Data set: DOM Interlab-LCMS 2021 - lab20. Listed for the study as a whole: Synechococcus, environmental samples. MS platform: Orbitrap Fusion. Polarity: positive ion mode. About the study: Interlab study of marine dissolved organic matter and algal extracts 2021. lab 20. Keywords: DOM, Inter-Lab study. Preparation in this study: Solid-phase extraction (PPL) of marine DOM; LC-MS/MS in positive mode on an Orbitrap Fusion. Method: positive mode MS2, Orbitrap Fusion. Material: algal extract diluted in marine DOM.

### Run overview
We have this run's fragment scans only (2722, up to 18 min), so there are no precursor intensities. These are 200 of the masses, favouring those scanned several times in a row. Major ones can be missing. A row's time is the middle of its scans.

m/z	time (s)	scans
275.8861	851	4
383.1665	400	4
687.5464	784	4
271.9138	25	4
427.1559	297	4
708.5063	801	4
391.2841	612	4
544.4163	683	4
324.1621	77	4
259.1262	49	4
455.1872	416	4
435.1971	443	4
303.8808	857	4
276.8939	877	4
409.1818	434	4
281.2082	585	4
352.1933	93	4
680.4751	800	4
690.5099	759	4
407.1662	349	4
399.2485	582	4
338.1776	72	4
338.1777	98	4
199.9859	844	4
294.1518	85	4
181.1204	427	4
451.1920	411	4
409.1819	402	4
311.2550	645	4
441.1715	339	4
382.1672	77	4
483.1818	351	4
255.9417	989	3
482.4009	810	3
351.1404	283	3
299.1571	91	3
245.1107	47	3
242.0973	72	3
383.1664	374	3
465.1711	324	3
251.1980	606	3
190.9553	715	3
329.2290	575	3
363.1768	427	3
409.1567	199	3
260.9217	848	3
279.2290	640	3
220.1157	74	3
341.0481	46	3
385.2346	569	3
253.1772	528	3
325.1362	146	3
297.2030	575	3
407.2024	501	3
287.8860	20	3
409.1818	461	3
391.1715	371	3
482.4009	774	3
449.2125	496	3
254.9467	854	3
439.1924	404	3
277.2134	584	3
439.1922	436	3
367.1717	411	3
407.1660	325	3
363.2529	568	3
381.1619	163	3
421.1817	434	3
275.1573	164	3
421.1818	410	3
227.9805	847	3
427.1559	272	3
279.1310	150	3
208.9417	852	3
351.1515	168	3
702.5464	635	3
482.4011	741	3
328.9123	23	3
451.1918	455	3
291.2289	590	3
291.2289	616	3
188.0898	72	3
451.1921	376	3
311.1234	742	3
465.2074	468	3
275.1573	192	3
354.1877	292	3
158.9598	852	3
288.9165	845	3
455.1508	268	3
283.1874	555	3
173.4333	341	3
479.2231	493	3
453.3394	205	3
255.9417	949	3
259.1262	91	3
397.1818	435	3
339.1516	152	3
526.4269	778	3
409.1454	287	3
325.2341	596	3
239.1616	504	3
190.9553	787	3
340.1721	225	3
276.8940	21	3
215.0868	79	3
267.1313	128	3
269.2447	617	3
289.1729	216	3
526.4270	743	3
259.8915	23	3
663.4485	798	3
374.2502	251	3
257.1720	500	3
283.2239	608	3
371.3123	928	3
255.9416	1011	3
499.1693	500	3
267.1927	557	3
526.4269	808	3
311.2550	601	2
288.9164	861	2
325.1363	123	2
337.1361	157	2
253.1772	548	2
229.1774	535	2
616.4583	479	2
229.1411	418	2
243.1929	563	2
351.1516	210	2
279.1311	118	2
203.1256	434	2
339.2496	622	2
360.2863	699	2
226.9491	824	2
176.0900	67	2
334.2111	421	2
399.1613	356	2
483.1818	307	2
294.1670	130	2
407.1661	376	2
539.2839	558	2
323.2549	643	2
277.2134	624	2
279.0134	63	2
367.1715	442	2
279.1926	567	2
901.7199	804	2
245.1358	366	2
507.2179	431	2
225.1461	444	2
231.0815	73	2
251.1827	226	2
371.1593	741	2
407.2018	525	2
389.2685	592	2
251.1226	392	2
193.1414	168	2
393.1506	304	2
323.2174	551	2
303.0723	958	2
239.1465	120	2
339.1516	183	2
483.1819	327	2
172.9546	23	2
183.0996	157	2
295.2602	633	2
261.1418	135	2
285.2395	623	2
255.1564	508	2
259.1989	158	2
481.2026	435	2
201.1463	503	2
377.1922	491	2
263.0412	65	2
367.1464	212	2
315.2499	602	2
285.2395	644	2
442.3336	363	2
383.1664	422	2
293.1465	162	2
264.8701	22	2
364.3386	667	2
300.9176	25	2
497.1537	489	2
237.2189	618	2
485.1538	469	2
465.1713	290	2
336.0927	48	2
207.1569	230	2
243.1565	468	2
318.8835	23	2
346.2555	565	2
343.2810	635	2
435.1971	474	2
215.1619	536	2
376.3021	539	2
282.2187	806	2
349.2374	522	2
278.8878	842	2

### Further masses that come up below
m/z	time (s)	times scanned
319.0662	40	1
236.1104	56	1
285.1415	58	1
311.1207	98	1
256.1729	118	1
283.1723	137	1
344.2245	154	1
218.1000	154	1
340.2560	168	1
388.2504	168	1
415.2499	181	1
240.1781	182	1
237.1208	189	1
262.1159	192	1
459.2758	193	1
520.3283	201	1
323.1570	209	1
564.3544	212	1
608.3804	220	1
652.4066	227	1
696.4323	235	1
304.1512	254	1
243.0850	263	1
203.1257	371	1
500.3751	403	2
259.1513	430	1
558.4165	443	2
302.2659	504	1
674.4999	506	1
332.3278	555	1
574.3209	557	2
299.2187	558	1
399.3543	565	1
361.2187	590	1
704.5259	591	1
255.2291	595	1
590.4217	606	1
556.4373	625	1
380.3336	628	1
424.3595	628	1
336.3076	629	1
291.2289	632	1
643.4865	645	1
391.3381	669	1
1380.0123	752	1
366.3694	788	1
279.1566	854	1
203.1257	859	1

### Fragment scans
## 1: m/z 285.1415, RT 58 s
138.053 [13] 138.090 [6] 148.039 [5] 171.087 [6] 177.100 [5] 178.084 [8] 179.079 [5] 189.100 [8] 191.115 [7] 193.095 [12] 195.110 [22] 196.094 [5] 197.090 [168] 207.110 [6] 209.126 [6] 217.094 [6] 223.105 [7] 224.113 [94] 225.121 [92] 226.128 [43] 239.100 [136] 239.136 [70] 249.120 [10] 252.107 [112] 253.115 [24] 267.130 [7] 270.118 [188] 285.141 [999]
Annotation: Likely Palythene, CC=CNC1=C(OC)C(=NCC(=O)O)CC(O)(CO)C1 (C13H20N2O5, [M+H]+).
Fragment ions:
  285.141 = C13H21N2O5+ precursor
  270.118 = C12H18N2O5+•
  253.115 = C12H17N2O4+ (CH4O lost)
  252.107 = C12H16N2O4+•
  249.120 = C13H17N2O3+ (2 H2O lost)
  239.136 = C12H19N2O3+ (CH2O2 lost)
  239.100 = C11H15N2O4+ (C2H6O lost)
  226.128 = C11H18N2O3+•
  225.121 = C11H17N2O3+ (piece *N=C1CC(O)(CO)CC(NC=CC)=C1OC)
  224.113 = C11H16N2O3+•
  197.090 = C9H13N2O3+ (C4H8O2 lost)
  195.110 = C10H15N2O2+ (C3H6O3 lost)
  193.095 = C10H13N2O2+ (C3H8O3 lost)
  189.100 = C11H13N2O+
  178.084 = C10H12NO2+
  138.053 = C7H8NO2+
Ranked candidates for C13H20N2O5 [M+H]+:
  0.76 Palythene, CC=CNC1=C(OC)C(=NCC(=O)O)CC(O)(CO)C1
  0.24 none of these

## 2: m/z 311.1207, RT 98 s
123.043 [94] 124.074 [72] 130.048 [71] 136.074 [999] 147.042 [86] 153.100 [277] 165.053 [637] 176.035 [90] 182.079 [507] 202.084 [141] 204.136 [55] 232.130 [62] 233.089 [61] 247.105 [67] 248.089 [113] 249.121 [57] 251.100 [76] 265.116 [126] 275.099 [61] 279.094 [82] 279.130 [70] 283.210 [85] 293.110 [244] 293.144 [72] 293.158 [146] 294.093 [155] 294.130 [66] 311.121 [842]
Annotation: [M+H]+ of C14H18N2O6; probably Glutamyltyrosine, NC(CCC(=O)NC(Cc1ccc(O)cc1)C(=O)O)C(=O)O or a near isomer. Likely class: Carboxylic acids and derivatives.
Fragment ions:
  311.121 = C14H19N2O6+ precursor
  294.093 = C14H16NO6+ (NH3 lost)
  293.110 = C14H17N2O5+ (H2O lost)
  279.094 = C13H15N2O5+ (CH4O lost)
  275.099 = C14H15N2O4+ (2 H2O lost)
  265.116 = C13H17N2O4+ (CH2O2 lost)
  251.100 = C12H15N2O4+ (C2H4O2 lost)
  249.121 = C13H17N2O3+ (CH2O3 lost)
  248.089 = C13H14NO4+ (CH5NO2 lost)
  247.105 = C13H15N2O3+ (CH2O2 + H2O lost)
  233.089 = C12H13N2O3+ (C2H6O3 lost)
  204.136 = C13H18NO+
  202.084 = C12H12NO2+
  182.079 = C9H12NO3+
  165.053 = C9H9O3+
  153.100 = C8H13N2O+
  147.042 = C9H7O2+
  136.074 = C8H10NO+
  130.048 = C5H8NO3+
  124.074 = C7H10NO+
  123.043 = C7H7O2+
Ranked candidates for C14H18N2O6 [M+H]+:
  0.14 Glutamyltyrosine, NC(CCC(=O)NC(Cc1ccc(O)cc1)C(=O)O)C(=O)O
  0.09 NC(=O)CCC(NC(Cc1ccc(O)cc1)C(=O)O)C(=O)O
  0.77 none of these

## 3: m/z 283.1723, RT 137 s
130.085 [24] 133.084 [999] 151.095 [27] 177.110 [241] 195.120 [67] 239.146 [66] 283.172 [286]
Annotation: [M+H]+ of C12H26O7: Hexaethylene glycol, OCCOCCOCCOCCOCCOCCO.
Fragment ions:
  283.172 = C12H27O7+ precursor
  239.146 = C10H23O6+ (C2H4O lost)
  195.120 = C8H19O5+ (piece *OCCOCCOCCOCCO)
  177.110 = C8H17O4+ (piece *CCOCCOCCOCCO)
  133.084 = C6H13O3+ (piece *CCOCCOCCO)
Ranked candidates for C12H26O7 [M+H]+:
  0.96 Hexaethylene glycol, OCCOCCOCCOCCOCCOCCO
  0.04 none of these

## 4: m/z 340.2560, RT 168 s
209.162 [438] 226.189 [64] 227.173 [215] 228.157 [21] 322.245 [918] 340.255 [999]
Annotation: Likely O=C1CCCCCNC(=O)CCCCCNC(=O)CCCCCN1 (C18H33N3O3, [M+H]+).
Fragment ions:
  340.255 = C18H34N3O3+ precursor
  322.245 = C18H32N3O2+ (H2O lost)
  227.173 = C12H23N2O2+
  226.189 = C12H24N3O+
  209.162 = C12H21N2O+
Ranked candidates for C18H33N3O3 [M+H]+:
  0.74 O=C1CCCCCNC(=O)CCCCCNC(=O)CCCCCN1
  0.26 none of these

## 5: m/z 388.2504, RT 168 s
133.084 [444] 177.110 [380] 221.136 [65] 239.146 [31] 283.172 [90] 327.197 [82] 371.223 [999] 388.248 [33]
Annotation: Likely Octaethylene glycol, OCCOCCOCCOCCOCCOCCOCCOCCO (C16H34O9, [M+NH4]+).
Fragment ions:
  388.248 = C16H38NO9+ precursor
  371.223 = C16H35O9+ (NH3 lost)
  327.197 = C14H31O8+ (piece *OCCOCCOCCOCCOCCOCCOCCO)
  283.172 = C12H27O7+ (piece *OCCOCCOCCOCCOCCOCCO)
  177.110 = C8H17O4+ (piece *CCOCCOCCOCCO)
  133.084 = C6H13O3+ (piece *CCOCCOCCO)
Ranked candidates for C16H34O9 [M+NH4]+:
  0.87 Octaethylene glycol, OCCOCCOCCOCCOCCOCCOCCOCCO
  0.13 none of these

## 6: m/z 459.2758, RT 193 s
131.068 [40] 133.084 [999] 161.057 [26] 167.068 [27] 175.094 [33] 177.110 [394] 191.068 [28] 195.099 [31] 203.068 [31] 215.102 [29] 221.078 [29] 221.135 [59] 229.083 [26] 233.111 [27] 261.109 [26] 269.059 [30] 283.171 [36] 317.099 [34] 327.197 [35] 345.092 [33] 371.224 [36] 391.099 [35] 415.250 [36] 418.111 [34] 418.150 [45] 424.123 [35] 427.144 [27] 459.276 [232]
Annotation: Likely decaethylene glycol, OCCOCCOCCOCCOCCOCCOCCOCCOCCOCCO (C20H42O11, [M+H]+).
Fragment ions:
  459.276 = C20H43O11+ precursor
  221.135 = C10H21O5+ (piece *CCOCCOCCOCCOCCO)
  177.110 = C8H17O4+ (piece *CCOCCOCCOCCO)
  133.084 = C6H13O3+ (piece *CCOCCOCCO)
Ranked candidates for C20H42O11 [M+H]+:
  0.80 decaethylene glycol, OCCOCCOCCOCCOCCOCCOCCOCCOCCOCCO
  0.20 none of these

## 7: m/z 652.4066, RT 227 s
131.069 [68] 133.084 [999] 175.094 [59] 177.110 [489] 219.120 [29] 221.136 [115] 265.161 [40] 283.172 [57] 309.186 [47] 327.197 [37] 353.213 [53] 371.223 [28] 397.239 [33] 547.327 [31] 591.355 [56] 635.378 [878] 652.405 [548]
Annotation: Likely HO-PEG14-OH, OCCOCCOCCOCCOCCOCCOCCOCCOCCOCCOCCOCCOCCOCCO (C28H58O15, [M+NH4]+).
Fragment ions:
  652.405 = C28H62NO15+ precursor
  635.378 = C28H59O15+ (NH3 lost)
  353.213 = C16H33O8+ (piece *CCOCCOCCOCCOCCOCCOCCOCCO)
  283.172 = C12H27O7+ (piece *OCCOCCOCCOCCOCCOCCO)
  265.161 = C12H25O6+ (piece *CCOCCOCCOCCOCCOCCO)
  221.136 = C10H21O5+ (piece *CCOCCOCCOCCOCCO)
  177.110 = C8H17O4+ (piece *CCOCCOCCOCCO)
  175.094 = C8H15O4+
  133.084 = C6H13O3+ (piece *CCOCCOCCO)
  131.069 = C6H11O3+
Ranked candidates for C28H58O15 [M+NH4]+:
  0.78 HO-PEG14-OH, OCCOCCOCCOCCOCCOCCOCCOCCOCCOCCOCCOCCOCCOCCO
  0.22 none of these

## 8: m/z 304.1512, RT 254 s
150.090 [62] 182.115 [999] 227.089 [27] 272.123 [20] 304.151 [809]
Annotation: Likely Cocaine, COC(=O)C1C(OC(=O)c2ccccc2)CC2CCC1N2C (C17H21NO4, [M+H]+).
Fragment ions:
  304.151 = C17H22NO4+ precursor
  182.115 = C10H16NO2+ (piece *C1CC2CCC(C1C(=O)OC)N2C)
  150.090 = C9H12NO+
Ranked candidates for C17H21NO4 [M+H]+:
  0.86 Cocaine, COC(=O)C1C(OC(=O)c2ccccc2)CC2CCC1N2C
  0.14 none of these

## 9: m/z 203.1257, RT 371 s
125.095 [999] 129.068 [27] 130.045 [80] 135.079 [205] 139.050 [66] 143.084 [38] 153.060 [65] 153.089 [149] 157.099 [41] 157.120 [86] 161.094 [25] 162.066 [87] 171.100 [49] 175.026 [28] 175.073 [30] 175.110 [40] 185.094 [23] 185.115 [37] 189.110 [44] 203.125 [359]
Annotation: [M+H]+ of C10H18O4; a weak lead is COC(=O)CCCCCCCC(=O)O or something close to it.
Fragment ions:
  203.125 = C10H19O4+ precursor
  189.110 = C9H17O4+ (CH2 lost)
  171.100 = C9H15O3+ (CH4O lost)
  157.120 = C9H17O2+ (CH2O2 lost)
  153.089 = C9H13O2+
  135.079 = C9H11O+
  125.095 = C8H13O+ (C2H6O3 lost)
Ranked candidates for C10H18O4 [M+H]+:
  0.21 COC(=O)CCCCCCCC(=O)O
  0.09 Sebacic acid, O=C(O)CCCCCCCCC(=O)O
  0.70 none of these

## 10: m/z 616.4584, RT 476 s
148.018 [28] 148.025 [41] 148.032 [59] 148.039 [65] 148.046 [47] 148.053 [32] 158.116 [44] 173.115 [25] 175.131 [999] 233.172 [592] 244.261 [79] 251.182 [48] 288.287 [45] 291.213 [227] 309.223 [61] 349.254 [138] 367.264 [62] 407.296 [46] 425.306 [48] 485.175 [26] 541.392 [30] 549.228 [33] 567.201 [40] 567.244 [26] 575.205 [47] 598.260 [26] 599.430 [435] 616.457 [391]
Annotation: [M+NH4]+ of C30H62O11; a weak lead is PPG (10), CC(O)COC(C)COC(C)COC(C)COC(C)COC(C)COC(C)COC(C)COC(C)COC(C)CO or something close to it.
Fragment ions:
  616.457 = C30H66NO11+ precursor
  599.430 = C30H63O11+ (NH3 lost)
  425.306 = C21H45O8+
  367.264 = C18H39O7+
  309.223 = C15H33O6+
  291.213 = C15H31O5+
  288.287 = C17H38NO2+
  251.182 = C12H27O5+
  244.261 = C15H34NO+
  233.172 = C12H25O4+
  175.131 = C9H19O3+
  158.116 = C8H16NO2+
Ranked candidates for C30H62O11 [M+NH4]+:
  0.27 PPG (10), CC(O)COC(C)COC(C)COC(C)COC(C)COC(C)COC(C)COC(C)COC(C)COC(C)CO
  0.73 none of these

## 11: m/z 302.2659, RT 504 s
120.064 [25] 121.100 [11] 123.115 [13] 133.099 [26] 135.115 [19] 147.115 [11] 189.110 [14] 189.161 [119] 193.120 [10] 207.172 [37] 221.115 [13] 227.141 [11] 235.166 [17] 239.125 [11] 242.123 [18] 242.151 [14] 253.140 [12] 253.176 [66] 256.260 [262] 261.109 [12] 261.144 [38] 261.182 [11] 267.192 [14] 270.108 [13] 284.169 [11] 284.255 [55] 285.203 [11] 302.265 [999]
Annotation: [M+H]+ of C17H35NO3; probably CCCCCCCCCCCCCNC(C(=O)O)C(C)O or a near isomer. Likely class: Carboxylic acids and derivatives.
Fragment ions:
  302.265 = C17H36NO3+ precursor
  284.255 = C17H34NO2+ (H2O lost)
  256.260 = C16H34NO+ (CH2O2 lost)
  207.172 = C14H23O+
  189.161 = C14H21+
  147.115 = C11H15+
  135.115 = C10H15+
  133.099 = C10H13+
  123.115 = C9H15+
  121.100 = C9H13+
  120.064 = C4H10NO3+
Ranked candidates for C17H35NO3 [M+H]+:
  0.35 CCCCCCCCCCCCCNC(C(=O)O)C(C)O
  0.65 none of these

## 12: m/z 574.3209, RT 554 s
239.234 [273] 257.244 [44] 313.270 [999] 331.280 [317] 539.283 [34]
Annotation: A weak lead: SQMG 16:0, C25H48O11S, [M+NH4]+.
Fragment ions:
  331.280 = C19H39O4+
  313.270 = C19H37O3+
  257.244 = C16H33O2+
  239.234 = C16H31O+

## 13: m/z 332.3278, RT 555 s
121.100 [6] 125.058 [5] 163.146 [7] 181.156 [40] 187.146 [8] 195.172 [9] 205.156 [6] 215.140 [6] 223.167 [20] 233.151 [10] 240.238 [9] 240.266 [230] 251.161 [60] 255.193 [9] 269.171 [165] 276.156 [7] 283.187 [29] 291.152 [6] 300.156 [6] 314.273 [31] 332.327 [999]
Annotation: [M]+ of C23H42N; probably Benzyl-dimethyl-tetradecylammonium, CCCCCCCCCCCCCC[N+](C)(C)Cc1ccccc1 or a near isomer.

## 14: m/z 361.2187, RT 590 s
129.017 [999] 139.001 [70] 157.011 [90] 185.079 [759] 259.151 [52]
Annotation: Likely Tributyl citrate, CCCCOC(=O)CC(O)(CC(=O)OCCCC)C(=O)OCCCC (C18H32O7, [M+H]+).
Fragment ions:
  259.151 = C13H23O5+
  185.079 = C9H13O4+
  157.011 = C6H5O5+
  129.017 = C5H5O4+
Ranked candidates for C18H32O7 [M+H]+:
  0.81 Tributyl citrate, CCCCOC(=O)CC(O)(CC(=O)OCCCC)C(=O)OCCCC
  0.05 tris(2-methylpropyl) 2-hydroxypropane-1,2,3-tricarboxylate, CC(C)COC(=O)CC(O)(CC(=O)OCC(C)C)C(=O)OCC(C)C
  0.14 none of these

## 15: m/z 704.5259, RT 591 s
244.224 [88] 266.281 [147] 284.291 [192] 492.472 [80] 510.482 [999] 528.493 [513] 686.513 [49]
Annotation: [M+H]+ of C38H73NO10; a weak lead is Alpha-Galactouronosylceramide II, CCCCCCCCCCCCCCCC(O)C(COC1OC(C(=O)O)C(O)C(O)C1O)NC(=O)C(O)CCCCCCCCCCCC or something close to it.
Fragment ions:
  686.513 = C38H72NO9+ (H2O lost)
  528.493 = C32H66NO4+
  510.482 = C32H64NO3+
  492.472 = C32H62NO2+
  284.291 = C18H38NO+
  266.281 = C18H36N+
  244.224 = C14H30NO2+

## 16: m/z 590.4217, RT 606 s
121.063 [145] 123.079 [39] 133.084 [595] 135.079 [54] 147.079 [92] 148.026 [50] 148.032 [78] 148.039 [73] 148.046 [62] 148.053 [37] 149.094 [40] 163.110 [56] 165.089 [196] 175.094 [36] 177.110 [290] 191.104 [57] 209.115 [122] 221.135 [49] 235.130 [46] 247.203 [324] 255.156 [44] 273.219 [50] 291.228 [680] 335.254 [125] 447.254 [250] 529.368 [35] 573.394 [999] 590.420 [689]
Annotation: [M+NH4]+ of C31H56O9; a weak lead is CCCCCCCCCc1ccc(OCCOCCOCCOCCOCCOCCOCCOCCO)cc1 or something close to it.
Fragment ions:
  590.420 = C31H60NO9+ precursor
  573.394 = C31H57O9+ (NH3 lost)
  447.254 = C22H39O9+
  291.228 = C19H31O2+
  273.219 = C19H29O+
  255.156 = C14H23O4+
  247.203 = C17H27O+
  235.130 = C14H19O3+
  221.135 = C10H21O5+
  209.115 = C12H17O3+
  191.104 = C12H15O2+
  165.089 = C10H13O2+
  163.110 = C11H15O+
  149.094 = C10H13O+
  147.079 = C10H11O+
  135.079 = C9H11O+
  121.063 = C8H9O+
Ranked candidates for C31H56O9 [M+NH4]+:
  0.43 CCCCCCCCCc1ccc(OCCOCCOCCOCCOCCOCCOCCOCCO)cc1
  0.11 CCCCCCC(C)(C)c1ccc(OCCOCCOCCOCCOCCOCCOCCOCCO)cc1
  0.04 CCCCC(CCCC)c1ccc(OCCOCCOCCOCCOCCOCCOCCOCCO)cc1
  0.04 CCC(C)CCC(CC)c1ccc(OCCOCCOCCOCCOCCOCCOCCOCCO)cc1
  0.38 none of these

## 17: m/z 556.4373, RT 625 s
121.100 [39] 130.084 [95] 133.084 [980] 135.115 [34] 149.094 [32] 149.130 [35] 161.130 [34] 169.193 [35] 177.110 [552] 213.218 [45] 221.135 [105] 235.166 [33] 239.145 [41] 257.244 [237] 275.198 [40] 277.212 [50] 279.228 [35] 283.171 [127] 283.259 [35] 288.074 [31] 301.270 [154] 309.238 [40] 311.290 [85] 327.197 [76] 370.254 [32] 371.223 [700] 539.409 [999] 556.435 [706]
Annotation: [M+NH4]+ of C28H58O9; a weak lead is Octaethylene glycol monododecyl ether, CCCCCCCCCCCCOCCOCCOCCOCCOCCOCCOCCOCCO or something close to it. Likely class: Organooxygen compounds.
Fragment ions:
  556.435 = C28H62NO9+ precursor
  539.409 = C28H59O9+ (NH3 lost)
  371.223 = C16H35O9+
  327.197 = C14H31O8+
  301.270 = C18H37O3+
  283.171 = C12H27O7+
  275.198 = C18H27O2+
  257.244 = C16H33O2+
  239.145 = C10H23O6+
  221.135 = C10H21O5+
  213.218 = C14H29O+
  177.110 = C8H17O4+
  133.084 = C6H13O3+

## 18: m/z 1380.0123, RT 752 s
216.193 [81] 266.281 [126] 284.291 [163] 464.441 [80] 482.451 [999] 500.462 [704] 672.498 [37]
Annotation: A weak lead: HexCer 31:1;O4, C37H71NO10, [2M+H]+. This ion alone may not settle the call.
Fragment ions:
  500.462 = C30H62NO4+
  482.451 = C30H60NO3+
  464.441 = C30H58NO2+
  284.291 = C18H38NO+
  266.281 = C18H36N+
  216.193 = C12H26NO2+

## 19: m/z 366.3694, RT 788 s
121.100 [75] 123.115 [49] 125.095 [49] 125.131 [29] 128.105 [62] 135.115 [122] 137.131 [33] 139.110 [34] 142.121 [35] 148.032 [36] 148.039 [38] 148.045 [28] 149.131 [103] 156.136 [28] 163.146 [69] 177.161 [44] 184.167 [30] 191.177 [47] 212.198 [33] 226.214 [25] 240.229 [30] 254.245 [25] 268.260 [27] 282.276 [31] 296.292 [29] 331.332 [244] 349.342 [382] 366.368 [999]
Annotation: Likely the lipid FA 24:1 amide (C24H47NO, [M+H]+).
Fragment ions:
  366.368 = C24H48NO+ precursor
  349.342 = C24H45O+ (NH3 lost)
  331.332 = C24H43+ (H2O + NH3 lost)
  296.292 = C19H38NO+ (C5H10 lost)
  282.276 = C18H36NO+ (C6H12 lost)
  268.260 = C17H34NO+ (C7H14 lost)
  254.245 = C16H32NO+
  240.229 = C15H30NO+
  226.214 = C14H28NO+
  212.198 = C13H26NO+
  191.177 = C14H23+
  184.167 = C11H22NO+
  177.161 = C13H21+
  163.146 = C12H19+
  156.136 = C9H18NO+
  149.131 = C11H17+
  142.121 = C8H16NO+
  139.110 = C9H15O+
  137.131 = C10H17+
  135.115 = C10H15+
  128.105 = C7H14NO+
  125.131 = C9H17+
  125.095 = C8H13O+
  123.115 = C9H15+
  121.100 = C9H13+

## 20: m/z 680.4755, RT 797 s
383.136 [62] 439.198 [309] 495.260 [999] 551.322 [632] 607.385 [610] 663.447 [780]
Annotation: Likely Tris(2,4-di-tert-butylphenyl)phosphate, CC(C)(C)c1ccc(OP(=O)(Oc2ccc(C(C)(C)C)cc2C(C)(C)C)Oc2ccc(C(C)(C)C)cc2C(C)(C)C)c(C(C)(C)C)c1 (C42H63O4P, [M+NH4]+).
Fragment ions:
  663.447 = C42H64O4P+ (NH3 lost)
  607.385 = C38H56O4P+ (C4H11N lost)
  551.322 = C34H48O4P+
  495.260 = C30H40O4P+
  439.198 = C26H32O4P+
  383.136 = C22H24O4P+
Ranked candidates for C42H63O4P [M+NH4]+:
  0.72 Tris(2,4-di-tert-butylphenyl)phosphate, CC(C)(C)c1ccc(OP(=O)(Oc2ccc(C(C)(C)C)cc2C(C)(C)C)Oc2ccc(C(C)(C)C)cc2C(C)(C)C)c(C(C)(C)C)c1
  0.04 tris(3,5-ditert-butylphenyl) phosphate, CC(C)(C)c1cc(OP(=O)(Oc2cc(C(C)(C)C)cc(C(C)(C)C)c2)Oc2cc(C(C)(C)C)cc(C(C)(C)C)c2)cc(C(C)(C)C)c1
  0.24 none of these

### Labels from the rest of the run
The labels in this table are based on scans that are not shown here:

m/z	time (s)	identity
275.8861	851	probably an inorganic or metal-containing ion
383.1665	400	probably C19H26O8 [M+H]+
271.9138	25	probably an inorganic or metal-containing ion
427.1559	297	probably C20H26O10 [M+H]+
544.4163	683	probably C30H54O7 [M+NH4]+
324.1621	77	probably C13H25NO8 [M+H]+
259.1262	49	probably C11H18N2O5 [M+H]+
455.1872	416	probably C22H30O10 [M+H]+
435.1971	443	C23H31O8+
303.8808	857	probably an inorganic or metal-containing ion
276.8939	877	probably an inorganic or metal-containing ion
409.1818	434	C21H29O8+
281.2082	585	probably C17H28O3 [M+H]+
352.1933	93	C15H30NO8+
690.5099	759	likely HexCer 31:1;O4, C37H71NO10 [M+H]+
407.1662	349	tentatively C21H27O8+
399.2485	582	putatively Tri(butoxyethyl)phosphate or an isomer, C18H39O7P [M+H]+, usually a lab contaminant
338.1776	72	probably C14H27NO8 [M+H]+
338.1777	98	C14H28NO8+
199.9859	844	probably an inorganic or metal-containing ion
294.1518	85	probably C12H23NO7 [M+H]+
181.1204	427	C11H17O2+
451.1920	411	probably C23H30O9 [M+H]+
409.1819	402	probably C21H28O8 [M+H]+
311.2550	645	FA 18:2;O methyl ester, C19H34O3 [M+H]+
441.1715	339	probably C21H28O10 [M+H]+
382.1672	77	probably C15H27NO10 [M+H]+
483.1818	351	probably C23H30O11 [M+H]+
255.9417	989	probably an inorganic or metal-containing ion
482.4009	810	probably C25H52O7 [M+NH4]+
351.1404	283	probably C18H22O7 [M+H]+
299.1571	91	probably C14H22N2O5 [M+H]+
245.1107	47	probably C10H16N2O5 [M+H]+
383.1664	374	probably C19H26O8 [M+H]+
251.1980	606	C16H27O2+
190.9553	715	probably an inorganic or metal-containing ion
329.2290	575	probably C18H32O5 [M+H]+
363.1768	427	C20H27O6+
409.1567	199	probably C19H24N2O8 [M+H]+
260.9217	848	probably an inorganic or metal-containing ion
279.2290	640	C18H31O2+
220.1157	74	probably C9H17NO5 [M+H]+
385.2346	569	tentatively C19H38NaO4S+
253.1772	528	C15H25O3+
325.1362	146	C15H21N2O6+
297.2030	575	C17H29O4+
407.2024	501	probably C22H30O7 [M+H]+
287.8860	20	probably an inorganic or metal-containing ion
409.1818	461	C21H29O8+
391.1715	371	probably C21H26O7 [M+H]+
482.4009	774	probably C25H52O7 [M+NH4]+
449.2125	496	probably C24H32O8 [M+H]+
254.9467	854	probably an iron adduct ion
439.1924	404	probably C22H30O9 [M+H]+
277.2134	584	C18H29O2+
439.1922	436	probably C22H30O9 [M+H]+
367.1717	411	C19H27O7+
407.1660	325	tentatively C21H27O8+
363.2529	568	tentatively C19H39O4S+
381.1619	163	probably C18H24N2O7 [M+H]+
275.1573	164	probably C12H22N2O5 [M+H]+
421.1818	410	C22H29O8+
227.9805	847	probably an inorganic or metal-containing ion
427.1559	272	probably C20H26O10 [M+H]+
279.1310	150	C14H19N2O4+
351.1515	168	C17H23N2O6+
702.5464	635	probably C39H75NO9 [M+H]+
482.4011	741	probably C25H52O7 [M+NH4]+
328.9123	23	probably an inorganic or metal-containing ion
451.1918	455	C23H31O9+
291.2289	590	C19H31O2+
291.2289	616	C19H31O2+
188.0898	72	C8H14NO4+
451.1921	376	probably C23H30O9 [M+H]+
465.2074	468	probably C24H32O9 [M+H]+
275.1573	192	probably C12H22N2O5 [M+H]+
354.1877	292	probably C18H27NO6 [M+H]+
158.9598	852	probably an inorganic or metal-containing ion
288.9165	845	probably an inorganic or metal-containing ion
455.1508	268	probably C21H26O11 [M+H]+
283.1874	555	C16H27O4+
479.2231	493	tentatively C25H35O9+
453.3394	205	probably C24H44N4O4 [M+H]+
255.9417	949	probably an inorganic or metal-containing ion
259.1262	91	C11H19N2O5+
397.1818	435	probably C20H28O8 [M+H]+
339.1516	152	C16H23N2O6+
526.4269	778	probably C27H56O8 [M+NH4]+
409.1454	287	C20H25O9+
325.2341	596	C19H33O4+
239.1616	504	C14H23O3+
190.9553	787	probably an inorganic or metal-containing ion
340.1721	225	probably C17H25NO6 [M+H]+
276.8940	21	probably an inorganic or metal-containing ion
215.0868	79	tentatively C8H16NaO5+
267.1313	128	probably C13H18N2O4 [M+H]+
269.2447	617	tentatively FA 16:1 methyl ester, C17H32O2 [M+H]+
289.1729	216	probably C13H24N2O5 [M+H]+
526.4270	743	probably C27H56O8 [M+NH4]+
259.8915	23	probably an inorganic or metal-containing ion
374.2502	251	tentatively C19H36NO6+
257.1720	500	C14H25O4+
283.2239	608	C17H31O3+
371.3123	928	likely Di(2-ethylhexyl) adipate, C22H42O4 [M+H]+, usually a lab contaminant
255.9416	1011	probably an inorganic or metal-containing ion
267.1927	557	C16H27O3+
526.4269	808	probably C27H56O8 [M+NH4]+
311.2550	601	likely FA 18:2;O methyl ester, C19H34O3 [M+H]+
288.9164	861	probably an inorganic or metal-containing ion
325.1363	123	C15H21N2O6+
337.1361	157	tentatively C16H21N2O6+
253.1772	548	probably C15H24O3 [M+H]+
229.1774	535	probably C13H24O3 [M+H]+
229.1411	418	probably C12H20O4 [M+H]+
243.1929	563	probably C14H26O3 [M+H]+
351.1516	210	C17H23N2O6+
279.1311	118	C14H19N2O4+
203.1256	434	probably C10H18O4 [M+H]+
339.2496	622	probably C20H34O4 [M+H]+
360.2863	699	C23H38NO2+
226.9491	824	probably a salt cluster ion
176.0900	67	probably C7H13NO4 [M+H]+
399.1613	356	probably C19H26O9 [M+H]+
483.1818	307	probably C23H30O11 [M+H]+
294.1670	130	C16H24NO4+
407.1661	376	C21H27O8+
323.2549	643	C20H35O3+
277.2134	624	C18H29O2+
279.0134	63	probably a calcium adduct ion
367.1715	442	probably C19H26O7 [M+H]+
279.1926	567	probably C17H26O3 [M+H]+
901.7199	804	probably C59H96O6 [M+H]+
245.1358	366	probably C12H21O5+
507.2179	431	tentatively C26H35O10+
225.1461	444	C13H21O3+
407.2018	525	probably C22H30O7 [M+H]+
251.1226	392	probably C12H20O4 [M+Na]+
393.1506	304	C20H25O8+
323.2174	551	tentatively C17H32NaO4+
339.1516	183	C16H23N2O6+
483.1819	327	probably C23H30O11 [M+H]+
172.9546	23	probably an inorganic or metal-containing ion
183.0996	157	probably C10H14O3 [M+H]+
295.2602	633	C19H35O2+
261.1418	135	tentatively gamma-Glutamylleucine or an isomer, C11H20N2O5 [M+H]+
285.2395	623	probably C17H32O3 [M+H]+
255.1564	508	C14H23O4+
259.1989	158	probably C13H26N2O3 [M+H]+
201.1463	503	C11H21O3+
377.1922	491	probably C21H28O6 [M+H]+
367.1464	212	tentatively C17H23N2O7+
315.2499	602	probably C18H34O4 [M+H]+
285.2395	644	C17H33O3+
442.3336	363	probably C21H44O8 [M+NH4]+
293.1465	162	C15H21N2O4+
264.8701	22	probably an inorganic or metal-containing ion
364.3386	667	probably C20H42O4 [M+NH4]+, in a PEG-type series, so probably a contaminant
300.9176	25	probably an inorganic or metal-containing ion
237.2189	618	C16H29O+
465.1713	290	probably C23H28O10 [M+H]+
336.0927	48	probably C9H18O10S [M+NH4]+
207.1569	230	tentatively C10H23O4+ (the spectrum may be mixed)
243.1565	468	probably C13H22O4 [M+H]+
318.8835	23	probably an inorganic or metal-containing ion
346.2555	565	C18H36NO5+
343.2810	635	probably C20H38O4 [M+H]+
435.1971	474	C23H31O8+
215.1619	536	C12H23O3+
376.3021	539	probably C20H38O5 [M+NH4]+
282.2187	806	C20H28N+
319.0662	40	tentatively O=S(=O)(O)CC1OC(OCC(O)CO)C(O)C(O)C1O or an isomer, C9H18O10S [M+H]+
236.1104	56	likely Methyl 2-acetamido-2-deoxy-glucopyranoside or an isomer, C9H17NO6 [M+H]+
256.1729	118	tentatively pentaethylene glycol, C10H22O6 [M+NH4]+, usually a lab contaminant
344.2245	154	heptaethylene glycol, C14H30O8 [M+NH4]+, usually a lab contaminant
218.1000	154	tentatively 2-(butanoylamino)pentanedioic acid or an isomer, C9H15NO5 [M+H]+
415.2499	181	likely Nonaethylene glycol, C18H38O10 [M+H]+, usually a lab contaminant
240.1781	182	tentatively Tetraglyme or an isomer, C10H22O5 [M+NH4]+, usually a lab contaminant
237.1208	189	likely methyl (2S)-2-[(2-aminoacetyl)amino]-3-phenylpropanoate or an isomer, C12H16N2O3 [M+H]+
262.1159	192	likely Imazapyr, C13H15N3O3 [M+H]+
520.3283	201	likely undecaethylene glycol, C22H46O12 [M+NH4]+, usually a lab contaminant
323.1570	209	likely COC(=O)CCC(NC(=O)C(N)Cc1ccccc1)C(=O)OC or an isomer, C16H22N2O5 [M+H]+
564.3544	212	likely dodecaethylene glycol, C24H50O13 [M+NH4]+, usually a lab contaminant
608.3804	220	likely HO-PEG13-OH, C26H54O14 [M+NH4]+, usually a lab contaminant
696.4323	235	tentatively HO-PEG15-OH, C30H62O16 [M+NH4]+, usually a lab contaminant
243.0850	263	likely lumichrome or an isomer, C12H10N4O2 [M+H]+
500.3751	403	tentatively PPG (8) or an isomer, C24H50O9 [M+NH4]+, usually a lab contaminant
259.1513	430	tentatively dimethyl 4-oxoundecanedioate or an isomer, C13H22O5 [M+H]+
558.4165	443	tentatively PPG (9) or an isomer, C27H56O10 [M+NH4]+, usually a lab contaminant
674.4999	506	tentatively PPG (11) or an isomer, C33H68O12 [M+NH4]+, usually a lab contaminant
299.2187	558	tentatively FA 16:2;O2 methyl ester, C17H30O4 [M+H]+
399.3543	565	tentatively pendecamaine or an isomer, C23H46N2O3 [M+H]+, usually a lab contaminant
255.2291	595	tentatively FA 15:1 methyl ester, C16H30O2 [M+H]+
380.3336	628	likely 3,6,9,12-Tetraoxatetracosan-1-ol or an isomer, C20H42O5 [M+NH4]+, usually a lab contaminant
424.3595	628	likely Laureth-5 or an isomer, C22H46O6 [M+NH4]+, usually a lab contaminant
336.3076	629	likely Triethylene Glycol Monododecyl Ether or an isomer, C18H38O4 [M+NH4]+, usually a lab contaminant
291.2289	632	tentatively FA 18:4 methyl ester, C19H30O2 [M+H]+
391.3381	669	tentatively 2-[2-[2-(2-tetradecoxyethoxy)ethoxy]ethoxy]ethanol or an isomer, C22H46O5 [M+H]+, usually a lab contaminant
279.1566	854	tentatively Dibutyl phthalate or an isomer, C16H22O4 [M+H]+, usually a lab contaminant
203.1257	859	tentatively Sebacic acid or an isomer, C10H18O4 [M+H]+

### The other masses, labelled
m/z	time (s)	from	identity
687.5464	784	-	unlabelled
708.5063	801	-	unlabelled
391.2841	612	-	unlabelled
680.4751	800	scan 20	likely Tris(2,4-di-tert-butylphenyl)phosphate, C42H63O4P [M+NH4]+, usually a lab contaminant
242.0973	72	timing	probably [M+Na]+ of the molecule that gives 220.1157 (C9H17NO5)
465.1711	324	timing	probably [M+H-H2O]+ of the molecule that gives 483.1819 (C23H30O11)
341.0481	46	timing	probably [M+Na]+ of the molecule that gives 336.0927 (C9H18O10S)
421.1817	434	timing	probably [M+H-H2O]+ of the molecule that gives 439.1922 (C22H30O9)
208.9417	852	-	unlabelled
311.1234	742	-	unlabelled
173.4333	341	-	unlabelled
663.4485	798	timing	probably [M+H]+ of the molecule that gives 680.4751 (likely Tris(2,4-di-tert-butylphenyl)phosphate), usually a lab contaminant
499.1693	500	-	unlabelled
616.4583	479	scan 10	tentatively PPG (10) or an isomer, C30H62O11 [M+NH4]+, usually a lab contaminant
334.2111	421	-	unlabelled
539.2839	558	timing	probably [M+H-H2O]+ of the molecule that gives 574.3209 (tentatively SQMG 16:0)
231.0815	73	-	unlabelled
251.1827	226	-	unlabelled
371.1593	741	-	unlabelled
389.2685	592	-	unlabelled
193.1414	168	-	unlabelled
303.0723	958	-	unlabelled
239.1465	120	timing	probably [M+H]+ of the molecule that gives 256.1729 (tentatively pentaethylene glycol), usually a lab contaminant
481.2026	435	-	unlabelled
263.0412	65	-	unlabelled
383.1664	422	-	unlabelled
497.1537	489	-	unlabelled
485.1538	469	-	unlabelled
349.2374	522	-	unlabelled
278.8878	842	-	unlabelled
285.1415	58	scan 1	likely Palythene, C13H20N2O5 [M+H]+
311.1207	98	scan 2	likely Glutamyltyrosine or an isomer, C14H18N2O6 [M+H]+
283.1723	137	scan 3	Hexaethylene glycol, C12H26O7 [M+H]+, usually a lab contaminant
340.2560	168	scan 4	likely O=C1CCCCCNC(=O)CCCCCNC(=O)CCCCCN1, C18H33N3O3 [M+H]+, usually a lab contaminant
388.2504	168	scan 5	likely Octaethylene glycol, C16H34O9 [M+NH4]+, usually a lab contaminant
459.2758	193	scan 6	likely decaethylene glycol, C20H42O11 [M+H]+, usually a lab contaminant
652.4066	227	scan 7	likely HO-PEG14-OH, C28H58O15 [M+NH4]+, usually a lab contaminant
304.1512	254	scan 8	likely Cocaine, C17H21NO4 [M+H]+
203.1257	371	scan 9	tentatively COC(=O)CCCCCCCC(=O)O or an isomer, C10H18O4 [M+H]+
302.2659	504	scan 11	likely CCCCCCCCCCCCCNC(C(=O)O)C(C)O or an isomer, C17H35NO3 [M+H]+
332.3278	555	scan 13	likely Benzyl-dimethyl-tetradecylammonium or an isomer, C23H42N [M]+, usually a lab contaminant
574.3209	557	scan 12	tentatively SQMG 16:0, C25H48O11S [M+NH4]+
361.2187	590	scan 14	likely Tributyl citrate, C18H32O7 [M+H]+, usually a lab contaminant
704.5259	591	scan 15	tentatively Alpha-Galactouronosylceramide II or an isomer, C38H73NO10 [M+H]+
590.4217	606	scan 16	tentatively CCCCCCCCCc1ccc(OCCOCCOCCOCCOCCOCCOCCOCCO)cc1 or an isomer, C31H56O9 [M+NH4]+, usually a lab contaminant
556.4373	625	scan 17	tentatively Octaethylene glycol monododecyl ether or an isomer, C28H58O9 [M+NH4]+, usually a lab contaminant
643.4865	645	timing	probably [2M+Na]+ of the molecule that gives 311.2550 (FA 18:2;O methyl ester)
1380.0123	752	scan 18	tentatively HexCer 31:1;O4, C37H71NO10 [2M+H]+
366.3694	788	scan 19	likely FA 24:1 amide, C24H47NO [M+H]+, usually a lab contaminant

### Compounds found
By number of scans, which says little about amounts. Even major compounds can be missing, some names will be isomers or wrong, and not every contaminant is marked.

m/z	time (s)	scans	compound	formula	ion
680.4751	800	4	likely Tris(2,4-di-tert-butylphenyl)phosphate, usually a lab contaminant	C42H63O4P	[M+NH4]+
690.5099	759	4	likely HexCer 31:1;O4	C37H71NO10	[M+H]+
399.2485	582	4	putatively Tri(butoxyethyl)phosphate or an isomer, usually a lab contaminant	C18H39O7P	[M+H]+
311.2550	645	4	FA 18:2;O methyl ester	C19H34O3	[M+H]+
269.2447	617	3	tentatively FA 16:1 methyl ester	C17H32O2	[M+H]+
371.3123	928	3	likely Di(2-ethylhexyl) adipate, usually a lab contaminant	C22H42O4	[M+H]+
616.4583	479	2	tentatively PPG (10) or an isomer, usually a lab contaminant	C30H62O11	[M+NH4]+
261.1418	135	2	tentatively gamma-Glutamylleucine or an isomer	C11H20N2O5	[M+H]+
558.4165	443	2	tentatively PPG (9) or an isomer, usually a lab contaminant	C27H56O10	[M+NH4]+
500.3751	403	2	tentatively PPG (8) or an isomer, usually a lab contaminant	C24H50O9	[M+NH4]+
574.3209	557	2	tentatively SQMG 16:0	C25H48O11S	[M+NH4]+
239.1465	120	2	tentatively pentaethylene glycol, usually a lab contaminant	C10H22O6	probably [M+H]+
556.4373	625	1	tentatively Octaethylene glycol monododecyl ether or an isomer, usually a lab contaminant	C28H58O9	[M+NH4]+
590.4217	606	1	tentatively CCCCCCCCCc1ccc(OCCOCCOCCOCCOCCOCCOCCOCCO)cc1 or an isomer, usually a lab contaminant	C31H56O9	[M+NH4]+
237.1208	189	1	likely methyl (2S)-2-[(2-aminoacetyl)amino]-3-phenylpropanoate or an isomer	C12H16N2O3	[M+H]+
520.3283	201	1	likely undecaethylene glycol, usually a lab contaminant	C22H46O12	[M+NH4]+
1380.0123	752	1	tentatively HexCer 31:1;O4	C37H71NO10	[2M+H]+
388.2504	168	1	likely Octaethylene glycol, usually a lab contaminant	C16H34O9	[M+NH4]+
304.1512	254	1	likely Cocaine	C17H21NO4	[M+H]+
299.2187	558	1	tentatively FA 16:2;O2 methyl ester	C17H30O4	[M+H]+
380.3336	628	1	likely 3,6,9,12-Tetraoxatetracosan-1-ol or an isomer, usually a lab contaminant	C20H42O5	[M+NH4]+
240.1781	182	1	tentatively Tetraglyme or an isomer, usually a lab contaminant	C10H22O5	[M+NH4]+
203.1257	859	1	tentatively Sebacic acid or an isomer	C10H18O4	[M+H]+
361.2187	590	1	likely Tributyl citrate, usually a lab contaminant	C18H32O7	[M+H]+
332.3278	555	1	likely Benzyl-dimethyl-tetradecylammonium or an isomer, usually a lab contaminant	C23H42N	[M]+
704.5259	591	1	tentatively Alpha-Galactouronosylceramide II or an isomer	C38H73NO10	[M+H]+
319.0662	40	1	tentatively O=S(=O)(O)CC1OC(OCC(O)CO)C(O)C(O)C1O or an isomer	C9H18O10S	[M+H]+
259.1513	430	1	tentatively dimethyl 4-oxoundecanedioate or an isomer	C13H22O5	[M+H]+
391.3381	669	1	tentatively 2-[2-[2-(2-tetradecoxyethoxy)ethoxy]ethoxy]ethanol or an isomer, usually a lab contaminant	C22H46O5	[M+H]+
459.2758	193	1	likely decaethylene glycol, usually a lab contaminant	C20H42O11	[M+H]+
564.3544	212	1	likely dodecaethylene glycol, usually a lab contaminant	C24H50O13	[M+NH4]+
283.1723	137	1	Hexaethylene glycol, usually a lab contaminant	C12H26O7	[M+H]+
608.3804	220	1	likely HO-PEG13-OH, usually a lab contaminant	C26H54O14	[M+NH4]+
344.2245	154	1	heptaethylene glycol, usually a lab contaminant	C14H30O8	[M+NH4]+
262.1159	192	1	likely Imazapyr	C13H15N3O3	[M+H]+
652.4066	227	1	likely HO-PEG14-OH, usually a lab contaminant	C28H58O15	[M+NH4]+
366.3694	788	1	likely FA 24:1 amide, usually a lab contaminant	C24H47NO	[M+H]+
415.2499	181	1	likely Nonaethylene glycol, usually a lab contaminant	C18H38O10	[M+H]+
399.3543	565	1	tentatively pendecamaine or an isomer, usually a lab contaminant	C23H46N2O3	[M+H]+
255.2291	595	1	tentatively FA 15:1 methyl ester	C16H30O2	[M+H]+
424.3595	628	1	likely Laureth-5 or an isomer, usually a lab contaminant	C22H46O6	[M+NH4]+
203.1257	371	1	tentatively COC(=O)CCCCCCCC(=O)O or an isomer	C10H18O4	[M+H]+
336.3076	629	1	likely Triethylene Glycol Monododecyl Ether or an isomer, usually a lab contaminant	C18H38O4	[M+NH4]+
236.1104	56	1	likely Methyl 2-acetamido-2-deoxy-glucopyranoside or an isomer	C9H17NO6	[M+H]+
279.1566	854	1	tentatively Dibutyl phthalate or an isomer, usually a lab contaminant	C16H22O4	[M+H]+
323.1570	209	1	likely COC(=O)CCC(NC(=O)C(N)Cc1ccccc1)C(=O)OC or an isomer	C16H22N2O5	[M+H]+
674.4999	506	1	tentatively PPG (11) or an isomer, usually a lab contaminant	C33H68O12	[M+NH4]+
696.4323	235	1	tentatively HO-PEG15-OH, usually a lab contaminant	C30H62O16	[M+NH4]+
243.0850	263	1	likely lumichrome or an isomer	C12H10N4O2	[M+H]+
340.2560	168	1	likely O=C1CCCCCNC(=O)CCCCCNC(=O)CCCCCN1, usually a lab contaminant	C18H33N3O3	[M+H]+
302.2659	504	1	likely CCCCCCCCCCCCCNC(C(=O)O)C(C)O or an isomer	C17H35NO3	[M+H]+
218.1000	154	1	tentatively 2-(butanoylamino)pentanedioic acid or an isomer	C9H15NO5	[M+H]+
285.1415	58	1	likely Palythene	C13H20N2O5	[M+H]+
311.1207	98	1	likely Glutamyltyrosine or an isomer	C14H18N2O6	[M+H]+
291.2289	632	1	tentatively FA 18:4 methyl ester	C19H30O2	[M+H]+